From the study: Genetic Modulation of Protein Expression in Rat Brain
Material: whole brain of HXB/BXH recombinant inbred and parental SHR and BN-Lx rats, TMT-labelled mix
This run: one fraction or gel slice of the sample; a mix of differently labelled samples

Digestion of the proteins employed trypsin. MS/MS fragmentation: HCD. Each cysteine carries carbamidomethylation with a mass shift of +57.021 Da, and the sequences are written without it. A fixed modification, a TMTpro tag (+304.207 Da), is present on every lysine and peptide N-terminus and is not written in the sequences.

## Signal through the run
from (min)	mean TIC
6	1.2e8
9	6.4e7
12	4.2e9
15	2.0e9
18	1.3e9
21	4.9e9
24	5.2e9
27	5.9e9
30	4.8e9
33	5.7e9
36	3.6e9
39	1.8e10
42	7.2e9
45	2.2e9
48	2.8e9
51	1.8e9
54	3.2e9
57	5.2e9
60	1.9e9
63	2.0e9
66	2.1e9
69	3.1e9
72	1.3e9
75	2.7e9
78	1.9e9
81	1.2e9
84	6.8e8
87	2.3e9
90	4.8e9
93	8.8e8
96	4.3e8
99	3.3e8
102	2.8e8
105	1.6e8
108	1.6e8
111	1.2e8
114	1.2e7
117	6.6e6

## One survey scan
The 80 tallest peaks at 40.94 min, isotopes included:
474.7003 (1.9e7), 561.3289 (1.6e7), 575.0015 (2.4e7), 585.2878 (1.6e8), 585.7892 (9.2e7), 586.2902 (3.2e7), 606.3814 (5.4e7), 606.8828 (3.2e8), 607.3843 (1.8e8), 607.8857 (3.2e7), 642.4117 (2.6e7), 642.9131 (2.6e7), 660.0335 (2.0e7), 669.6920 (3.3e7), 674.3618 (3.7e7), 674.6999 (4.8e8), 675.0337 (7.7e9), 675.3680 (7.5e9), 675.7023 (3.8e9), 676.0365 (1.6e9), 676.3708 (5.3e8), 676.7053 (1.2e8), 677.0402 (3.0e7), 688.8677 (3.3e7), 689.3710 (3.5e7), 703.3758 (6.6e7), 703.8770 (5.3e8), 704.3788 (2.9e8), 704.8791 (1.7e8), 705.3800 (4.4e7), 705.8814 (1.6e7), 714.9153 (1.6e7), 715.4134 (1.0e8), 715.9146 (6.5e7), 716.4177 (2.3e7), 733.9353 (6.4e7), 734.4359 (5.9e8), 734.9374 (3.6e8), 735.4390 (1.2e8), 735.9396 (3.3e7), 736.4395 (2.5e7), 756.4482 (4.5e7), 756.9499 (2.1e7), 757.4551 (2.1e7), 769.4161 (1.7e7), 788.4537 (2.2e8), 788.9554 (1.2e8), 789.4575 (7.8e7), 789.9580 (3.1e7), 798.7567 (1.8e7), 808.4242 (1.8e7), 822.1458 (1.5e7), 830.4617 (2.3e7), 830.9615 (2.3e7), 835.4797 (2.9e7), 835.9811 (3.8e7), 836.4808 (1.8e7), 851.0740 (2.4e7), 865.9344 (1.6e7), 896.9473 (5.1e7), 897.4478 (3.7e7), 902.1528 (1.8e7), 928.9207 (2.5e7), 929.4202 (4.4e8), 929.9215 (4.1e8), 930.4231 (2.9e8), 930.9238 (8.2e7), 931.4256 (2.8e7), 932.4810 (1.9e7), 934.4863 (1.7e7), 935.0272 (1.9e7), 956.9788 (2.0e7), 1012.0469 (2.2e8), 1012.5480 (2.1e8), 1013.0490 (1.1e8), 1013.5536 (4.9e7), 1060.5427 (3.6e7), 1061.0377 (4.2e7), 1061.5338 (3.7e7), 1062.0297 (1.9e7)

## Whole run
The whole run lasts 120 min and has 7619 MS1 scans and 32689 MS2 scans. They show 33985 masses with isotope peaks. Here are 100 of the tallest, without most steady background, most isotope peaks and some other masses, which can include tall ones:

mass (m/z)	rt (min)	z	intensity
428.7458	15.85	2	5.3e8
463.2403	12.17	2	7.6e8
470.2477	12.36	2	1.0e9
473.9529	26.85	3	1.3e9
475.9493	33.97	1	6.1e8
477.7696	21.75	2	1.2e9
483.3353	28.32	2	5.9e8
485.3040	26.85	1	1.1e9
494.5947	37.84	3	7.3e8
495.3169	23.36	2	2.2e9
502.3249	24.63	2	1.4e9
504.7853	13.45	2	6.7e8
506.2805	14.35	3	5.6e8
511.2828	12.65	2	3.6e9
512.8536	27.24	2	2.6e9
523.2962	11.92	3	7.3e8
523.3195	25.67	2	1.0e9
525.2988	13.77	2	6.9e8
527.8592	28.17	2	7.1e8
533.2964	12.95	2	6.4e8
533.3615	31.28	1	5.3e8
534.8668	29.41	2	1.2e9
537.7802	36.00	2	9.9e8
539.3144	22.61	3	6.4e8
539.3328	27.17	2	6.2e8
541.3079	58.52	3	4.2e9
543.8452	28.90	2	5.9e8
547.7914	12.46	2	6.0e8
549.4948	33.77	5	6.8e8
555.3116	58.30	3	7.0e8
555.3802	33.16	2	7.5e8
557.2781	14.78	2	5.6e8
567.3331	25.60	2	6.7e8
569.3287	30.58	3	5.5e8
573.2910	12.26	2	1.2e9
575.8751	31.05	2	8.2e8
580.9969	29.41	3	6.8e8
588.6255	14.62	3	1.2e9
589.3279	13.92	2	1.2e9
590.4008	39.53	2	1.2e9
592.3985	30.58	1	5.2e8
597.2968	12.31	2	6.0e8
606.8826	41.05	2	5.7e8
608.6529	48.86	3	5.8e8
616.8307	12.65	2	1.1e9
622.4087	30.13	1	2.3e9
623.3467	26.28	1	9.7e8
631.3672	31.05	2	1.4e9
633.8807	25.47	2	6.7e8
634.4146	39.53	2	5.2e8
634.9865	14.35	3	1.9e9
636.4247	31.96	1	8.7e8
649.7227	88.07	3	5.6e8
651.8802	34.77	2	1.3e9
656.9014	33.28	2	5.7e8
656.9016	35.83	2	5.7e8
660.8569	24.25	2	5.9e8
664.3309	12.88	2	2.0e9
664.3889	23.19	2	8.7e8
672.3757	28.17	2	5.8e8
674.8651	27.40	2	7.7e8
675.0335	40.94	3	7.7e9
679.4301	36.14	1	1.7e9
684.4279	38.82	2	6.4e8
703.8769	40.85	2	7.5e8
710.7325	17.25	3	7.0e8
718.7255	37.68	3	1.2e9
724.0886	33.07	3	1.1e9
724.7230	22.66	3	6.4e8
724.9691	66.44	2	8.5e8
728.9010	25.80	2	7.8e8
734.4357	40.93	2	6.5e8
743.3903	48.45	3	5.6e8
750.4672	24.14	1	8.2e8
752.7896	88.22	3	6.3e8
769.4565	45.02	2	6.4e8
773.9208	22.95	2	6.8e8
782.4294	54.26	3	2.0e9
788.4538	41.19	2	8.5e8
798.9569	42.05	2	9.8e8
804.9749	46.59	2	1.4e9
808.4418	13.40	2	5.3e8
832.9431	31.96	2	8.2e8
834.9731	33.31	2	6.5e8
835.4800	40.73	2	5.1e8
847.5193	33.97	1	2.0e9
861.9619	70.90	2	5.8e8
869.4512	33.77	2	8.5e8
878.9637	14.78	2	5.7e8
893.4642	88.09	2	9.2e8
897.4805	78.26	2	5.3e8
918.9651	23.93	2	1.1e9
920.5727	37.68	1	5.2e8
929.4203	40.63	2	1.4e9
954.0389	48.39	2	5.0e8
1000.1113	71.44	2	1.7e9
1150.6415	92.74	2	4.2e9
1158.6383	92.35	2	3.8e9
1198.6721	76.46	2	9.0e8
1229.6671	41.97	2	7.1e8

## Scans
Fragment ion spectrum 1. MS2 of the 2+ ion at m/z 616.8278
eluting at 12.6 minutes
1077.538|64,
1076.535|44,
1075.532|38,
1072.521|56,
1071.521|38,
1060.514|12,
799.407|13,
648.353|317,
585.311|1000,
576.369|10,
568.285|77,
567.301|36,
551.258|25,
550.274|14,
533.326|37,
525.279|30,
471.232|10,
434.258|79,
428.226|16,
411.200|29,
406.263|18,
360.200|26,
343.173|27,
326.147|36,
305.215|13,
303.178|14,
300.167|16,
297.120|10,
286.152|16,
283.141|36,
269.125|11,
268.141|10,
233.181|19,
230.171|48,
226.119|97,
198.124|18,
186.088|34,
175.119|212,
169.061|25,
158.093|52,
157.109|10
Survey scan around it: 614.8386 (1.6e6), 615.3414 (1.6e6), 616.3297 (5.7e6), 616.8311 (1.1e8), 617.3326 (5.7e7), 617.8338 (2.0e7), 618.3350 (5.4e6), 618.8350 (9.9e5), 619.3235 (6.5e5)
Best candidate: EVDPQGQR
Match confidence: confident, 99%
Other contenders: none
Source protein: Dynamin-1 (Dnm1, P21575)
Fragment matches:
y1-H2O: 157.109
y1-NH3: 158.093
y1: 175.119
int(QG): 186.088
int(PQ-CO): 198.124
int(PQ): 226.119
int(PQG): 283.141
y2-NH3: 286.152
y2: 303.178
whole tag: 305.215
y3-NH3: 343.173
y3: 360.200
a1: 406.263
int(PQGQ): 411.200
b1: 434.258
y4-NH3: 471.232
b2: 533.326
y5-NH3: 568.285
y5: 585.311
b3: 648.353
y7: 799.407

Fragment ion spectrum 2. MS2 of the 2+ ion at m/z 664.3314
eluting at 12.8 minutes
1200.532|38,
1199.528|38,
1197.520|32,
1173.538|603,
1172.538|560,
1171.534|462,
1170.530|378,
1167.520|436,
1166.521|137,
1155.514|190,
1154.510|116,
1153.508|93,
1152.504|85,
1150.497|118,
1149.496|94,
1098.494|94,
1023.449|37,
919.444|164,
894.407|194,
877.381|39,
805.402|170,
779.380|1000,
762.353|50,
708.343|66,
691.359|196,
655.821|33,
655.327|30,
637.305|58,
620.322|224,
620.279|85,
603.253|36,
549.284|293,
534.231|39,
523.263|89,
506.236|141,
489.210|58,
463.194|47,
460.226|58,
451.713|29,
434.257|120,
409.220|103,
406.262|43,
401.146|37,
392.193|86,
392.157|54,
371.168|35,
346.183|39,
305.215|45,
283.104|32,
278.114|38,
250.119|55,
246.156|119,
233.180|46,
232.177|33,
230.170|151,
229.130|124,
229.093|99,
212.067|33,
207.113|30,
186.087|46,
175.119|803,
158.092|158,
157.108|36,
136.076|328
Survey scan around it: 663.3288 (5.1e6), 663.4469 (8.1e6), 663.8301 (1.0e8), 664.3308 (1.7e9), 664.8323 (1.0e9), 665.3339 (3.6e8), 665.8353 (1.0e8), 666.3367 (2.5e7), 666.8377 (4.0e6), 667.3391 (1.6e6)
Best candidate: EDAANNYAR
Match confidence: confident, 99%
Other contenders: none
Source protein: Tubulin alpha-1A chain (Tuba1a, P68370) (or a close relative)
Fragment matches:
immonium Y: 136.076
y1-H2O: 157.108
y1-NH3: 158.092
y1: 175.119
int(AN): 186.087
int(NN): 229.093
y2-NH3: 229.130
y2: 246.156
int(NY-CO): 250.119
int(NY): 278.114
whole tag: 305.215
int(AANN): 371.168
int(NNY): 392.157
y3-NH3: 392.193
a1: 406.262
y3: 409.220
b1: 434.257
int(ANNY): 463.194
y4-NH3: 506.236
y4: 523.263
b2: 549.284
y5-NH3: 620.279
b3: 620.322
y5: 637.305
prec-H2O++: 655.327
prec-NH3++: 655.821
b4: 691.359
y6: 708.343
y7-NH3: 762.353
y7: 779.380
b5: 805.402
y8-NH3: 877.381
y8: 894.407
b6: 919.444

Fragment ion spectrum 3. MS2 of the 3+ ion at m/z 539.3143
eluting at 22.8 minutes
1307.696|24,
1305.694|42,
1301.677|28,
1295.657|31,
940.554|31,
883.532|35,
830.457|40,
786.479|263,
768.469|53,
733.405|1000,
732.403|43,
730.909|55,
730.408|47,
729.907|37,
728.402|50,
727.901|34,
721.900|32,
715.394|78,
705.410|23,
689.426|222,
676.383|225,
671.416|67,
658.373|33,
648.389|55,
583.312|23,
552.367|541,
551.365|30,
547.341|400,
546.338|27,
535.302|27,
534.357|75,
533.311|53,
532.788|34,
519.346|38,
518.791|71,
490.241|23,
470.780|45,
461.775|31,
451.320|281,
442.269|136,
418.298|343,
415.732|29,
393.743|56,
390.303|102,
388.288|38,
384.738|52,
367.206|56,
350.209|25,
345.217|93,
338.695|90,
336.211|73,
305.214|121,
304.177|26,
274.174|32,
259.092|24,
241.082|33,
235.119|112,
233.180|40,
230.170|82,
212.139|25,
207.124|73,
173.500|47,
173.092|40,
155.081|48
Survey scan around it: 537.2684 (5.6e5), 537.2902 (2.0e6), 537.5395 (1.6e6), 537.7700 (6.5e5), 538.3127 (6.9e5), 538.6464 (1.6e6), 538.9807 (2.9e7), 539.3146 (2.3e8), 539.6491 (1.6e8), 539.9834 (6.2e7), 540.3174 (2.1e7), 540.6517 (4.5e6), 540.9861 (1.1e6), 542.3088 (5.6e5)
Best candidate: LEEGPPHTK
Match confidence: confident, 99%
Other contenders: none
Source protein: Solute carrier family 12 member 5 (Slc12a5, Q63633) (or a close relative)
Fragment matches:
int(GP): 155.081
int(PH-CO): 207.124
int(PH): 235.119
int(EE-H2O): 241.082
int(EE): 259.092
whole tag: 305.214
y3-H2O++: 336.211
y3++: 345.217
y4-H2O++: 384.738
a1: 390.303
y4++: 393.743
b1: 418.298
y5++: 442.269
y1: 451.320
y6-H2O++: 461.775
y6++: 470.780
a2: 519.346
b7++: 532.788
prec-H2O+++: 533.311
y2-H2O: 534.357
y7++: 535.302
b2: 547.341
y2: 552.367
b8++: 583.312
a3: 648.389
b3-H2O: 658.373
y3-H2O: 671.416
b3: 676.383
y3: 689.426
a4: 705.410
b4-H2O: 715.394
b4: 733.405
y4-H2O: 768.469
y4: 786.479
b5: 830.457
y5: 883.532
y6: 940.554

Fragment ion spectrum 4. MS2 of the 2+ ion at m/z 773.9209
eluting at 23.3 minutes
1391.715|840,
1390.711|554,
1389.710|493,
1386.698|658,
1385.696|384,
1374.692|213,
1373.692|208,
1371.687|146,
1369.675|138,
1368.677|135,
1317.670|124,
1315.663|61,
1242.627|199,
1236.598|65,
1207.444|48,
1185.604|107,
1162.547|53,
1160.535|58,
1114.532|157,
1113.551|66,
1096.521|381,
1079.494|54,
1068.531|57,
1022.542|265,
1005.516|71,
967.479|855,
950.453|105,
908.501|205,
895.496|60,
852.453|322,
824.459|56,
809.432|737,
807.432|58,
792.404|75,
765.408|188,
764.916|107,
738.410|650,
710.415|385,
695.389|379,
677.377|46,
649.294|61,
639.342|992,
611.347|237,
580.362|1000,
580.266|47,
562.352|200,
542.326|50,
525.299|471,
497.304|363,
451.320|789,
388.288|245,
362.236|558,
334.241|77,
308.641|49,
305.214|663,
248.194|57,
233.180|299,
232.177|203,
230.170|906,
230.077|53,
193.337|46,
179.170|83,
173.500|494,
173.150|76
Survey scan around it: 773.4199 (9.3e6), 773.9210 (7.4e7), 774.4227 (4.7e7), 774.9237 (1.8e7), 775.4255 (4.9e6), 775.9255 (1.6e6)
Best candidate: GYNVNDEK
Match confidence: confident, 99%
Other contenders: none
Source protein: Brain abundant, membrane attached signal protein 1 (Basp1, A0ABK0LPS0)
Fragment matches:
int(ND): 230.077
whole tag: 305.214
a1: 334.241
b1: 362.236
y1: 451.320
a2: 497.304
b2: 525.299
y2-H2O: 562.352
y2: 580.362
a3: 611.347
b3: 639.342
y3-H2O: 677.377
y3: 695.389
a4: 710.415
b4: 738.410
prec-H2O++: 764.916
prec-NH3++: 765.408
y4-NH3: 792.404
y4: 809.432
a5: 824.459
b5: 852.453
y5: 908.501
b6-NH3: 950.453
b6: 967.479
y6-NH3: 1005.516
y6: 1022.542
a7: 1068.531
b7-NH3: 1079.494
b7: 1096.521
y7: 1185.604

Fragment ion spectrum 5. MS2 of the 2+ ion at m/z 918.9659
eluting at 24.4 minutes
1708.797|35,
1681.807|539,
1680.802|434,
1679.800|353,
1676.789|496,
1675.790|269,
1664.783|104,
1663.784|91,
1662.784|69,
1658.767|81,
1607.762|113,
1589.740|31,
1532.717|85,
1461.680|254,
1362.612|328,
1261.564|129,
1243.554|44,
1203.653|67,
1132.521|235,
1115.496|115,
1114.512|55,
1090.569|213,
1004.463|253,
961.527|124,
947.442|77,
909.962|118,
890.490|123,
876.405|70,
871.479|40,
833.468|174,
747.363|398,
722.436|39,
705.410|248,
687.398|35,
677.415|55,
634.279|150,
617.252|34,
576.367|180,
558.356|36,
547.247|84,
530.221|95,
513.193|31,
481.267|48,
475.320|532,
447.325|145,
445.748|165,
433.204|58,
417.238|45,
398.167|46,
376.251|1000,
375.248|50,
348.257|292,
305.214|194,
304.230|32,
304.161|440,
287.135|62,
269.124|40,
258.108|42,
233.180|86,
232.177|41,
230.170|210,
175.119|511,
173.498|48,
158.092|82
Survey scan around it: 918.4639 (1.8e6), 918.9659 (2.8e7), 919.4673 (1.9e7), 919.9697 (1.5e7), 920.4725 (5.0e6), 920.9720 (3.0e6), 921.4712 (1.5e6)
Best candidate: AVTEQGAELSNEER
Match confidence: confident, 99%
Other contenders: none
Source protein: 14-3-3 protein theta (Ywhaq, P68255)
Fragment matches:
y1-NH3: 158.092
y1: 175.119
int(EQ): 258.108
y2-NH3: 287.135
y2: 304.161
whole tag: 305.214
a1: 348.257
b1: 376.251
y3: 433.204
a2: 447.325
b2: 475.320
y4-NH3: 530.221
y4: 547.247
b3-H2O: 558.356
b3: 576.367
y5-NH3: 617.252
y5: 634.279
a4: 677.415
b4-H2O: 687.398
b4: 705.410
y6: 747.363
b5: 833.468
y7: 876.405
b6: 890.490
prec-H2O++: 909.962
y8: 947.442
b7: 961.527
y9: 1004.463
b8: 1090.569
y10-H2O: 1114.512
y10-NH3: 1115.496
y10: 1132.521
b9: 1203.653
y11-H2O: 1243.554
y11: 1261.564
y12: 1362.612
y13: 1461.680

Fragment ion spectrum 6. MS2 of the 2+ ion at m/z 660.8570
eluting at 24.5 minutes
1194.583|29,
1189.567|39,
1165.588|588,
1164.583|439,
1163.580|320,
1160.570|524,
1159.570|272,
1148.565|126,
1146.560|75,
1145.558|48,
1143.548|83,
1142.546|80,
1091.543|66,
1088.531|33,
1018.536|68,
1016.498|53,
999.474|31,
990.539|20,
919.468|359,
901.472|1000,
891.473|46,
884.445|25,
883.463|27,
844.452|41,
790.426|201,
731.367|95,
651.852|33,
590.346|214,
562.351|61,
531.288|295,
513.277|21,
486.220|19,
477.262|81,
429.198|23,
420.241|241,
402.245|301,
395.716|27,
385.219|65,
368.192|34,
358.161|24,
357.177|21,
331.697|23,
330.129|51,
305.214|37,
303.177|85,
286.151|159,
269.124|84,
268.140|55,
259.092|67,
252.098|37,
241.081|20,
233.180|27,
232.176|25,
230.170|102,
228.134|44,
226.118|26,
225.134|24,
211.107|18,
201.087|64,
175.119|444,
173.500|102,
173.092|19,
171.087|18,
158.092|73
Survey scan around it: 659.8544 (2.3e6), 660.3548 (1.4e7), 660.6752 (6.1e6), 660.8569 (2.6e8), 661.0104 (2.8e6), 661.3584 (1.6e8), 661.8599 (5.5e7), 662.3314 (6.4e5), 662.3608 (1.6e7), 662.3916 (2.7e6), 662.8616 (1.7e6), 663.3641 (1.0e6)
Best candidate: DGLAEEVQR
Match confidence: confident, 99%
Other contenders: none
Source protein: Alpha-internexin (Ina, P23565)
Fragment matches:
y1-NH3: 158.092
int(AE-CO): 173.092
y1: 175.119
int(AE): 201.087
int(VQ): 228.134
int(EE-H2O): 241.081
int(EE): 259.092
y2-NH3: 286.151
y2: 303.177
whole tag: 305.214
int(AEE): 330.129
int(EVQ): 357.177
int(EEV): 358.161
y3-NH3: 385.219
y3: 402.245
b1: 420.241
int(AEEV): 429.198
b2: 477.262
int(EEVQ): 486.220
y4-H2O: 513.277
y4: 531.288
a3: 562.351
b3: 590.346
prec-H2O++: 651.852
y6: 731.367
b5: 790.426
y7: 844.452
y8-H2O: 883.463
y8-NH3: 884.445
a6: 891.473
y8: 901.472
b6: 919.468
a7: 990.539
b7: 1018.536

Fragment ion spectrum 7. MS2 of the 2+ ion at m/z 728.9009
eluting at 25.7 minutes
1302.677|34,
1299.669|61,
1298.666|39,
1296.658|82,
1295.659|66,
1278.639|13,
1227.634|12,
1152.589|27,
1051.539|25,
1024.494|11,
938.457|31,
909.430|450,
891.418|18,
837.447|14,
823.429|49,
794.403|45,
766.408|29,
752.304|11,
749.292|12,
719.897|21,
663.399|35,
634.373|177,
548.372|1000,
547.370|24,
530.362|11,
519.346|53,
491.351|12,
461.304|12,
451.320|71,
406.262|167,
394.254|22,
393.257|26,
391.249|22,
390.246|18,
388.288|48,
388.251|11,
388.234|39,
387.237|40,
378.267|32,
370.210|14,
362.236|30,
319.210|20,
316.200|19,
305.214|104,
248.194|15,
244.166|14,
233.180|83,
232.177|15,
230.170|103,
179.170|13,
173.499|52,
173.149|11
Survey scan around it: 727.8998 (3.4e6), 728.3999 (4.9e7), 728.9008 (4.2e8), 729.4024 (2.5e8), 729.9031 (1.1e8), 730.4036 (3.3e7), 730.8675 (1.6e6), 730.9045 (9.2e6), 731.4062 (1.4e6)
Best candidate: TLDCDPK
Match confidence: confident, 99%
Other contenders: none
Source protein: Glutamine synthetase (Glul, P09606)
Fragment matches:
whole tag: 305.214
a1: 378.267
b1: 406.262
y1: 451.320
a2: 491.351
b2: 519.346
y2-H2O: 530.362
y2: 548.372
b3: 634.373
y3: 663.399
prec-H2O++: 719.897
a4: 766.408
b4: 794.403
y4: 823.429
b5-H2O: 891.418
b5: 909.430
y5: 938.457
y6: 1051.539

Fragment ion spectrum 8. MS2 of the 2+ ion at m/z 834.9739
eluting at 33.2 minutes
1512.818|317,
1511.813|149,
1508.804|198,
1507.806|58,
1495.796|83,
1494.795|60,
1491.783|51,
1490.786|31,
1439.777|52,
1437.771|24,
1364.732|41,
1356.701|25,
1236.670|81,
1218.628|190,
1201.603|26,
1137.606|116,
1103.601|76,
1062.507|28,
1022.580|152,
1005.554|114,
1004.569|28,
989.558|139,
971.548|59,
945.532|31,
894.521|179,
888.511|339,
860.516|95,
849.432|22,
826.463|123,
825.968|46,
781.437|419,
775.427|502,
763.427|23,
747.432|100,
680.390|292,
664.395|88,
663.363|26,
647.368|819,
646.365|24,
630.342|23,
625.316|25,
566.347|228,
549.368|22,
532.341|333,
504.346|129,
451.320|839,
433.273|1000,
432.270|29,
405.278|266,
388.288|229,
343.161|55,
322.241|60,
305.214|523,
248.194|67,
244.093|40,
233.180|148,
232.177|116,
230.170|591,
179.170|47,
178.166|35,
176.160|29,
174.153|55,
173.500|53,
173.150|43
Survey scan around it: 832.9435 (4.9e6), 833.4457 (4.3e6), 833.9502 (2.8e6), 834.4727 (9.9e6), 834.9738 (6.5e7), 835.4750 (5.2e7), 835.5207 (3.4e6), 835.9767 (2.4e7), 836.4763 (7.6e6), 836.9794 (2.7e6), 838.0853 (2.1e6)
Best candidate: QVDQLTNDK
Match confidence: confident, 99%
Other contenders: none
Source protein: Vimentin (Vim, P31000)
Fragment matches:
int(DQ): 244.093
whole tag: 305.214
int(VDQ): 343.161
a1: 405.278
b1: 433.273
y1: 451.320
a2: 504.346
b2: 532.341
y2: 566.347
b3-NH3: 630.342
b3: 647.368
y3-NH3: 663.363
y3: 680.390
a4: 747.432
y4-H2O: 763.427
b4: 775.427
y4: 781.437
prec-H2O++: 825.968
prec-NH3++: 826.463
a5: 860.516
b5: 888.511
y5: 894.521
b6-H2O: 971.548
b6: 989.558
y6-H2O: 1004.569
y6-NH3: 1005.554
y6: 1022.580
b7: 1103.601
y7: 1137.606
b8-NH3: 1201.603
b8: 1218.628
y8: 1236.670

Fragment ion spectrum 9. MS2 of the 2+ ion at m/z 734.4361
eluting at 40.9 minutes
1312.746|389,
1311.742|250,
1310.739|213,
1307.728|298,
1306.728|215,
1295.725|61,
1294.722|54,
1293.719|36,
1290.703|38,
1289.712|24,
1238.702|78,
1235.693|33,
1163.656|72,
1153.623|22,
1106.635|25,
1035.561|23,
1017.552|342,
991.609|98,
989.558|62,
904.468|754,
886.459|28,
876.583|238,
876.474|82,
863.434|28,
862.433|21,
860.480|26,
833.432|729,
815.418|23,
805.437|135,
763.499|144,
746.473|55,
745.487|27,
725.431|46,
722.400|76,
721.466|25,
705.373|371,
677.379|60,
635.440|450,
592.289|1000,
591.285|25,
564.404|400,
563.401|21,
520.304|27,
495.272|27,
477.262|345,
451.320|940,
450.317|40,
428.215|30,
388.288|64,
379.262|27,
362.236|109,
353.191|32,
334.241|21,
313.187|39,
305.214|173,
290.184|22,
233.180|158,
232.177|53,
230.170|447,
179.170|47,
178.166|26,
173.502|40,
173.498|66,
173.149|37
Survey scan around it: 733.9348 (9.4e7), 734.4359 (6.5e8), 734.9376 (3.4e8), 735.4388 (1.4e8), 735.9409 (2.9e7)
Best candidate: GDDLQAIK
Match confidence: confident, 99%
Other contenders: none
Source protein: Heterogeneous nuclear ribonucleoprotein C (Hnrnpc, G3V9R8)
Fragment matches:
whole tag: 305.214
int(LQA): 313.187
a1: 334.241
b1: 362.236
int(DLQA): 428.215
y1: 451.320
b2: 477.262
y2: 564.404
b3: 592.289
y3: 635.440
a4: 677.379
b4: 705.373
prec-H2O++: 725.431
y4-H2O: 745.487
y4-NH3: 746.473
y4: 763.499
a5: 805.437
b5-H2O: 815.418
b5: 833.432
a6: 876.474
y5: 876.583
b6-H2O: 886.459
b6: 904.468
a7: 989.558
y6: 991.609
b7: 1017.552
y7: 1106.635

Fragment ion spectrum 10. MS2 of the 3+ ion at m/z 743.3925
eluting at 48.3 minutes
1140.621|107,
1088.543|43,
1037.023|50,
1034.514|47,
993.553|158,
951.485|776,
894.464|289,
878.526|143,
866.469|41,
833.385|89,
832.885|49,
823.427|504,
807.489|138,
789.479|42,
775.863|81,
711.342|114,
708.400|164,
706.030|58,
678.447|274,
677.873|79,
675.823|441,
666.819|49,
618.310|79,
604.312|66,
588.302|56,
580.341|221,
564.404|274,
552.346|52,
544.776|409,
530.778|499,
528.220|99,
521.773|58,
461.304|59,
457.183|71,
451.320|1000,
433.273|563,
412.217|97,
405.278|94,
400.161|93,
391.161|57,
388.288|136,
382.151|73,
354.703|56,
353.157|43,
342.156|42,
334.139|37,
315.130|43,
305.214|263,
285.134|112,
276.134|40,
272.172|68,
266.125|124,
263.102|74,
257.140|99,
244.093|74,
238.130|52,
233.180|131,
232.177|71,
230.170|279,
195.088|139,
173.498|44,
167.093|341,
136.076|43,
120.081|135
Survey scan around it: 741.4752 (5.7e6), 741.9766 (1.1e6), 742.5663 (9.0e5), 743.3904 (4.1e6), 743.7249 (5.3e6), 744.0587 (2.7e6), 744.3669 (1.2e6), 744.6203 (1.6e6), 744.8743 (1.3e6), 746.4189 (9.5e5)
Best candidate: QFQDAGHFDAENIK
Match confidence: confident, 99%
Other contenders: none
Source protein: Spectrin alpha chain, non-erythrocytic 1 (Sptan1, P16086)
Fragment matches:
immonium F: 120.081
int(GH-CO): 167.093
int(GH): 195.088
int(QD): 244.093
int(HF-CO): 257.140
int(FD): 263.102
int(AGH): 266.125
int(FQ): 276.134
int(HF): 285.134
whole tag: 305.214
int(QDA): 315.130
int(FDA): 334.139
int(GHF): 342.156
int(FQD): 391.161
int(HFD): 400.161
a1: 405.278
b1: 433.273
y1: 451.320
int(GHFD): 457.183
b7++: 544.776
a2: 552.346
y2: 564.404
b2: 580.341
b8++: 618.310
b9-H2O++: 666.819
b9++: 675.823
y3: 678.447
b3: 708.400
b10++: 711.342
b11++: 775.863
y4-H2O: 789.479
y4: 807.489
b4: 823.427
b12++: 832.885
b12++ M+1: 833.385
a5: 866.469
y5: 878.526
b5: 894.464
b6: 951.485
y6: 993.553
b7: 1088.543
y7: 1140.621

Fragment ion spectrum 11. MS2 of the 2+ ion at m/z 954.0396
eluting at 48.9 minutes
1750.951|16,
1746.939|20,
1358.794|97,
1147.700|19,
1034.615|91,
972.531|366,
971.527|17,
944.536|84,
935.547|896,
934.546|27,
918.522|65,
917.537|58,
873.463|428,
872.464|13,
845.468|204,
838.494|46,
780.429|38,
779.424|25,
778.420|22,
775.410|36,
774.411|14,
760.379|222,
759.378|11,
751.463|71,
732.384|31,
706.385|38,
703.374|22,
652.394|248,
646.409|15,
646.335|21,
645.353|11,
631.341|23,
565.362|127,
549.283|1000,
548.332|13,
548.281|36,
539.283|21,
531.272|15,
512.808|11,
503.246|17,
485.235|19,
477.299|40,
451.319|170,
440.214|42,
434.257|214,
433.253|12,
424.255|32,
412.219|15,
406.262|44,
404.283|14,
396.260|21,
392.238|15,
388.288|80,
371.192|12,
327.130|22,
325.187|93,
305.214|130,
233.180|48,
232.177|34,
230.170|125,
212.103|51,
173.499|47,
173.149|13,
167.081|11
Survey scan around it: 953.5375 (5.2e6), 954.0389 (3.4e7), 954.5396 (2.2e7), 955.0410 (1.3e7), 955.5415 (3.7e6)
Best candidate: EDPNLVPSVSNK
Match confidence: confident, 99%
Other contenders: none
Source protein: Cytochrome c oxidase subunit 5B, mitochondrial (Cox5b, P12075)
Fragment matches:
int(PN): 212.103
whole tag: 305.214
int(PNL): 325.187
int(DPN): 327.130
int(PSVS): 371.192
a1: 406.262
int(PNLV): 424.255
b1: 434.257
int(DPNL): 440.214
y1: 451.319
int(PSVSN): 485.235
b2-H2O: 531.272
y2-NH3: 548.332
b2: 549.283
y2: 565.362
b3: 646.335
y3: 652.394
a4: 732.384
y4: 751.463
b4: 760.379
y5: 838.494
a5: 845.468
b5: 873.463
y6-H2O: 917.537
y6-NH3: 918.522
y6: 935.547
a6: 944.536
b6: 972.531
y7: 1034.615
y8: 1147.700
y10: 1358.794

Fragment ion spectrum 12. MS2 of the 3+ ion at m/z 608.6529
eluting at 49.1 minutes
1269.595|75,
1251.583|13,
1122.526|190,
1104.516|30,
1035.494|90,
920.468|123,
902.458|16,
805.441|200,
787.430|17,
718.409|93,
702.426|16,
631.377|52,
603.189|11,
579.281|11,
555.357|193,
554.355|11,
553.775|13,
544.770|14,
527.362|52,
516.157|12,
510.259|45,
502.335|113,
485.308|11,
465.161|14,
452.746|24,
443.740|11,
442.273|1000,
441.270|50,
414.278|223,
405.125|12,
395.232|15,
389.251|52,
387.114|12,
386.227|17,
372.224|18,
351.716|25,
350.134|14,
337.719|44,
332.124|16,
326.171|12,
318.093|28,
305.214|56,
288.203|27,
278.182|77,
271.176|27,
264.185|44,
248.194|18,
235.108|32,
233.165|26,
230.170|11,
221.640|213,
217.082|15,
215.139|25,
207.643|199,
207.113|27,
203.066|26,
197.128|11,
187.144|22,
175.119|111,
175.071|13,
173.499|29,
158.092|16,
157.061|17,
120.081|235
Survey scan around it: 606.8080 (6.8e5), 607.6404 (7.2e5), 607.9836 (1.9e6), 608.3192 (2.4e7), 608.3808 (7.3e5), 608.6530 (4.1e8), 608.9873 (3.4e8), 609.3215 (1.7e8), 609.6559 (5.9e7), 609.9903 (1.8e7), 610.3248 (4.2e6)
Best candidate: HIFSDDSSELTIR
Match confidence: confident, 99%
Other contenders: none
Source protein: Neural cell adhesion molecule 1 (Ncam1, A0A8I6ACD2)
Fragment matches:
immonium F: 120.081
int(SS-H2O): 157.061
y1-NH3: 158.092
int(SS): 175.071
y1: 175.119
int(LT-CO): 187.144
int(LT-H2O): 197.128
int(SD): 203.066
int(FS-CO): 207.113
int(LT): 215.139
int(SE): 217.082
b1++: 221.640
int(FS): 235.108
y2-NH3: 271.176
b2++: 278.182
y2: 288.203
whole tag: 305.214
int(SDD): 318.093
int(FSD-H2O): 332.124
int(FSD): 350.134
b3++: 351.716
y3-NH3: 372.224
b4-H2O++: 386.227
y3: 389.251
b4++: 395.232
int(SDDS): 405.125
a1: 414.278
b1: 442.273
b5-H2O++: 443.740
b5++: 452.746
int(FSDD): 465.161
y4-NH3: 485.308
y4: 502.335
b6++: 510.259
a2: 527.362
b7-H2O++: 544.770
b7++: 553.775
b2: 555.357
y5: 631.377
b3: 702.426
y6: 718.409
y7-H2O: 787.430
y7: 805.441
y8-H2O: 902.458
y8: 920.468
y9: 1035.494
y10-H2O: 1104.516
y10: 1122.526
y11-H2O: 1251.583
y11: 1269.595

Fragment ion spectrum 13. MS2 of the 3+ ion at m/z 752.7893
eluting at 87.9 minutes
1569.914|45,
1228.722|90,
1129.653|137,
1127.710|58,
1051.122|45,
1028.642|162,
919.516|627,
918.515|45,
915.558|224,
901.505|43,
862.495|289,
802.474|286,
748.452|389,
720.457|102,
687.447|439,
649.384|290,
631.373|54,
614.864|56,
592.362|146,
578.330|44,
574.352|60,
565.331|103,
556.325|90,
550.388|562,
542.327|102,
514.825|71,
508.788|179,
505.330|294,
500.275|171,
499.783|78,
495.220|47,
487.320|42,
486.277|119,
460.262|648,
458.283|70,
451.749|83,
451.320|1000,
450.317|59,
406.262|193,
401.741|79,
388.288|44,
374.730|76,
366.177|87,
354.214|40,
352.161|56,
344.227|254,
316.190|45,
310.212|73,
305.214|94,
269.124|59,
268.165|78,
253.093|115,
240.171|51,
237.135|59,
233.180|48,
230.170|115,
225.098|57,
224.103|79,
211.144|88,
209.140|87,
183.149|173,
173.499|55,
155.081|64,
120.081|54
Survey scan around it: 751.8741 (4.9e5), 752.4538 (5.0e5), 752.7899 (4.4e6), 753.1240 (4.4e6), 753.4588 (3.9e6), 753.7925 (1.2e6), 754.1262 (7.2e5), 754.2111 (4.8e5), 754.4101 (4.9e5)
Best candidate: TVSGVNGPLVILDHVK
Match confidence: confident, 99%
Other contenders: none
Source protein: V-type proton ATPase subunit B, brain isoform (Atp6v1b2, P62815)
Fragment matches:
int(GP): 155.081
int(PL-CO): 183.149
int(HV-CO): 209.140
int(PL): 211.144
int(DH-CO): 225.098
int(HV): 237.135
int(DH): 253.093
int(GPL): 268.165
int(NGP): 269.124
whole tag: 305.214
int(PLV): 310.212
y3++: 344.227
int(DHV): 352.161
int(LDH): 366.177
y4++: 401.741
b1: 406.262
y1: 451.320
y5++: 458.283
b2-H2O: 487.320
b2: 505.330
y6++: 514.825
y2: 550.388
b3-H2O: 574.352
b3: 592.362
b4-H2O: 631.373
b4: 649.384
y3: 687.447
a5: 720.457
b5: 748.452
y4: 802.474
b6: 862.495
b7-H2O: 901.505
y5: 915.558
b7: 919.516
y6: 1028.642
y7: 1127.710
b9: 1129.653
b10: 1228.722
b13: 1569.914

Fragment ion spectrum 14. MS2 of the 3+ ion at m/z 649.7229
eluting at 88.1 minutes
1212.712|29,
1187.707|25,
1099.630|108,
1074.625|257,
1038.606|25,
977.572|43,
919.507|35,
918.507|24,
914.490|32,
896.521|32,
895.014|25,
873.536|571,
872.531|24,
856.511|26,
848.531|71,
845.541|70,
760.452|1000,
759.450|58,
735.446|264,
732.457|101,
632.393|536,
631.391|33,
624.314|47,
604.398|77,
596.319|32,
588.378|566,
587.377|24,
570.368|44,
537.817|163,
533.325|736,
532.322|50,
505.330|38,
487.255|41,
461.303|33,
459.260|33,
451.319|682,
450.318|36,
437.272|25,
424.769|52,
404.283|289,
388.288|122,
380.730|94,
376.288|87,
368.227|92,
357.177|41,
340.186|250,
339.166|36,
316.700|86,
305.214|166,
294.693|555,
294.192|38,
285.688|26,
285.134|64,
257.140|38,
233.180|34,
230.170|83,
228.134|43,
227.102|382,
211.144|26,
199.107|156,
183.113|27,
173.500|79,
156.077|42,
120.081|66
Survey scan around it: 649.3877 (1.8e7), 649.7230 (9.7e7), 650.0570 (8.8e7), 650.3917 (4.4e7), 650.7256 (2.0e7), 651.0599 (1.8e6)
Best candidate: VEVQLPELFHK
Match confidence: confident, 99%
Other contenders: none
Source protein: Voltage-gated potassium channel subunit beta-2 (Kcnab2, P62483)
Fragment matches:
immonium F: 120.081
int(PE-CO): 199.107
int(LP): 211.144
int(PE): 227.102
int(VQ): 228.134
int(FH-CO): 257.140
int(FH): 285.134
y2++: 294.693
whole tag: 305.214
int(EVQ-H2O): 339.166
int(LPE): 340.186
int(EVQ): 357.177
y3++: 368.227
a1: 376.288
b1: 404.283
y4++: 424.769
y1: 451.319
int(PELF): 487.255
a2: 505.330
b2: 533.325
y6++: 537.817
y2-H2O: 570.368
y2: 588.378
a3: 604.398
int(PELFH): 624.314
b3: 632.393
a4: 732.457
y3: 735.446
b4: 760.452
a5: 845.541
y4: 848.531
b5-NH3: 856.511
b5: 873.536
y5: 977.572
y6: 1074.625
b7: 1099.630
y7: 1187.707
b8: 1212.712

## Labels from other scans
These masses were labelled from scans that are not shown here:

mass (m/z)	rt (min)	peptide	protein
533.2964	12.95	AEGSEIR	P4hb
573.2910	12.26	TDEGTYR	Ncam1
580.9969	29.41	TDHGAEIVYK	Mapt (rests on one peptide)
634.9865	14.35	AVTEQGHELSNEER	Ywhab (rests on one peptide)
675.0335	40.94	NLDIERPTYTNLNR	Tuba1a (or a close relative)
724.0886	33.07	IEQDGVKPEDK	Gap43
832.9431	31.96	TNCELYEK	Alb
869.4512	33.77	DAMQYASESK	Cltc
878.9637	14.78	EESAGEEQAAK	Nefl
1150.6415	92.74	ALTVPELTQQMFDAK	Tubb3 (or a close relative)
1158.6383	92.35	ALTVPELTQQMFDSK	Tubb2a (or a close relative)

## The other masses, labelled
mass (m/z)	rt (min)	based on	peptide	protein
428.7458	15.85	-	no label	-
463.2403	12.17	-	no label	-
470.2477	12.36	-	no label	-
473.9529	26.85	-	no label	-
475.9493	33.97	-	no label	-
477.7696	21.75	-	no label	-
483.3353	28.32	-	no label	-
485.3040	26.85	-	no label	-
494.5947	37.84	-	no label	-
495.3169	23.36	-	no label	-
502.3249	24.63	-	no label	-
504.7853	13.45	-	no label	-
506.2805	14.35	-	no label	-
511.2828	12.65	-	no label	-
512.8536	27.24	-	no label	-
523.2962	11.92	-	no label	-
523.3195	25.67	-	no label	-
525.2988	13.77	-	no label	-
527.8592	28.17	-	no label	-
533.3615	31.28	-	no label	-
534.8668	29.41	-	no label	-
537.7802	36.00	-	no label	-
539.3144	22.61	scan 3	LEEGPPHTK	Slc12a5 (or a close relative)
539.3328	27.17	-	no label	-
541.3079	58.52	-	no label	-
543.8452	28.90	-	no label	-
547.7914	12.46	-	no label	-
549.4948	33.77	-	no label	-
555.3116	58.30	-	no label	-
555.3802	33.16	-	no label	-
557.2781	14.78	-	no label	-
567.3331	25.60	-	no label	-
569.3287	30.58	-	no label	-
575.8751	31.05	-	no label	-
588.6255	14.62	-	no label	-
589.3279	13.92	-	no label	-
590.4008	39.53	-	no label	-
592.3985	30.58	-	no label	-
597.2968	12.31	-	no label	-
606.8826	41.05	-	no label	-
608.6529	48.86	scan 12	HIFSDDSSELTIR	Ncam1
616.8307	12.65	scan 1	EVDPQGQR	Dnm1
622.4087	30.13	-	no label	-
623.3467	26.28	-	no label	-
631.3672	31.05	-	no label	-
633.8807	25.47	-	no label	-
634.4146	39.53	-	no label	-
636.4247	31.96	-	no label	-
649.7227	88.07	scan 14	VEVQLPELFHK	Kcnab2
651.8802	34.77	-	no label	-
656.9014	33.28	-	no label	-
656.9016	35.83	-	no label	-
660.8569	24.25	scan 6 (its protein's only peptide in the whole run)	DGLAEEVQR	Ina (rests on one peptide)
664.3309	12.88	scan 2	EDAANNYAR	Tuba1a (or a close relative)
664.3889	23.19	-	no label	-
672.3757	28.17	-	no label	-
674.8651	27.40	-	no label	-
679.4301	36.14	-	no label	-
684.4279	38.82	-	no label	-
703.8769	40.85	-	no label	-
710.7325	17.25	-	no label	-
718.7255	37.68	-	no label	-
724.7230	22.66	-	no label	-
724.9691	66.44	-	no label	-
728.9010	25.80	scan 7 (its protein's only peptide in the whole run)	TLDCDPK	Glul (rests on one peptide)
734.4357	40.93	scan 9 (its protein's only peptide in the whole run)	GDDLQAIK	Hnrnpc (rests on one peptide)
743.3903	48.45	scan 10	QFQDAGHFDAENIK	Sptan1
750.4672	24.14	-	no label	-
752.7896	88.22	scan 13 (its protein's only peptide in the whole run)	TVSGVNGPLVILDHVK	Atp6v1b2 (rests on one peptide)
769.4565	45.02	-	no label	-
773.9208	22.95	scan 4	GYNVNDEK	Basp1
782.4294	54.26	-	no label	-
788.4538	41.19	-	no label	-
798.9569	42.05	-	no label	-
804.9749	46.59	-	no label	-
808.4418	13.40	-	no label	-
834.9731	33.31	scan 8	QVDQLTNDK	Vim
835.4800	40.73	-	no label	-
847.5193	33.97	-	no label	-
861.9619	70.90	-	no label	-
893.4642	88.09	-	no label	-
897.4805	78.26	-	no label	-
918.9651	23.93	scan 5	AVTEQGAELSNEER	Ywhaq
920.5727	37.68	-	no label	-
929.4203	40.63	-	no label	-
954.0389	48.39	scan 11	EDPNLVPSVSNK	Cox5b
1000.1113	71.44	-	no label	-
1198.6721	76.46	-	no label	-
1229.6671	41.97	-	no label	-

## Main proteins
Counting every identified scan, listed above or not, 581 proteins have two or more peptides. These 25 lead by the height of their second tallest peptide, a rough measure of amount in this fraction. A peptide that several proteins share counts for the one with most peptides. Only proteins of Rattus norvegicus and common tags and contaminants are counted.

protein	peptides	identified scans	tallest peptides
Tubulin alpha-1A chain (Tuba1a, P68370) (or a close relative)	3	137	7.7e9 2.0e9 1.9e6
Neural cell adhesion molecule 1 (Ncam1, A0A8I6ACD2)	6	75	1.2e9 5.8e8 4.9e8
Protein disulfide-isomerase (P4hb, P04785)	3	5	6.4e8 4.4e8 4.6e6
Spectrin alpha chain, non-erythrocytic 1 (Sptan1, P16086)	13	59	5.6e8 3.7e8 3.3e8
Isoform 3 of Tropomyosin alpha-3 chain (Tpm3, Q63610-3) (or a close relative)	5	25	3.5e8 3.2e8 2.3e8
Microtubule-associated protein 1A (Map1a, P34926)	9	22	3.6e8 2.5e8 1.5e8
Fructose-bisphosphate aldolase A (Aldoa, P05065)	4	22	5.5e8 2.5e8 3.1e7
Fructose-bisphosphate aldolase C (Aldoc, P09117)	5	45	3.4e8 2.4e8 9.6e7
Tubulin beta-3 chain (Tubb3, Q4QRB4)	7	151	4.2e9 2.3e8 1.6e8
14-3-3 protein epsilon (Ywhae, P62260)	5	47	2.9e8 2.1e8 3.2e7
Disks large homolog 4 (Dlg4, P31016)	2	8	2.3e8 1.9e8
Plasma membrane calcium-transporting ATPase 2 (Atp2b2, P11506)	5	21	1.9e8 1.7e8 1.3e8
Solute carrier family 12 member 5 (Slc12a5, Q63633)	5	12	6.4e8 1.6e8 3.1e6
Cysteine and glycine-rich protein 1 (Csrp1, P47875)	2	11	2.9e8 1.5e8
Actin, cytoplasmic 1 (Actb, P60711) (or a close relative)	6	41	1.6e8 1.4e8 4.7e6
CD9 antigen (Cd9, P40241)	3	14	2.0e8 1.3e8 3.4e6
Dynamin-1 (Dnm1, P21575)	4	12	1.1e9 1.2e8 6.4e7
Xaa-Pro aminopeptidase 1 (Xpnpep1, O54975)	3	4	1.7e8 1.2e8 4.4e7
Cytoplasmic dynein 1 heavy chain 1 (Dync1h1, P38650)	10	36	1.2e8 1.1e8 7.8e7
ATP synthase F(1) complex catalytic subunit beta, mitochondrial (Atp5f1b, P10719)	3	15	1.8e8 1.1e8 1.3e6
Albumin (Alb, P02770)	6	42	8.2e8 1.0e8 4.4e7
Ras-related protein Rab-7a (Rab7a, P09527)	4	21	1.9e8 1.0e8 1.6e7
14-3-3 protein gamma (Ywhag, P61983)	3	11	8.8e8 1.0e8 0
14-3-3 protein theta (Ywhaq, P68255)	4	37	1.1e9 9.9e7 7.8e6
Importin 5 (Ipo5, A0ABK0LAL4)	5	7	1.1e8 9.7e7 8.4e6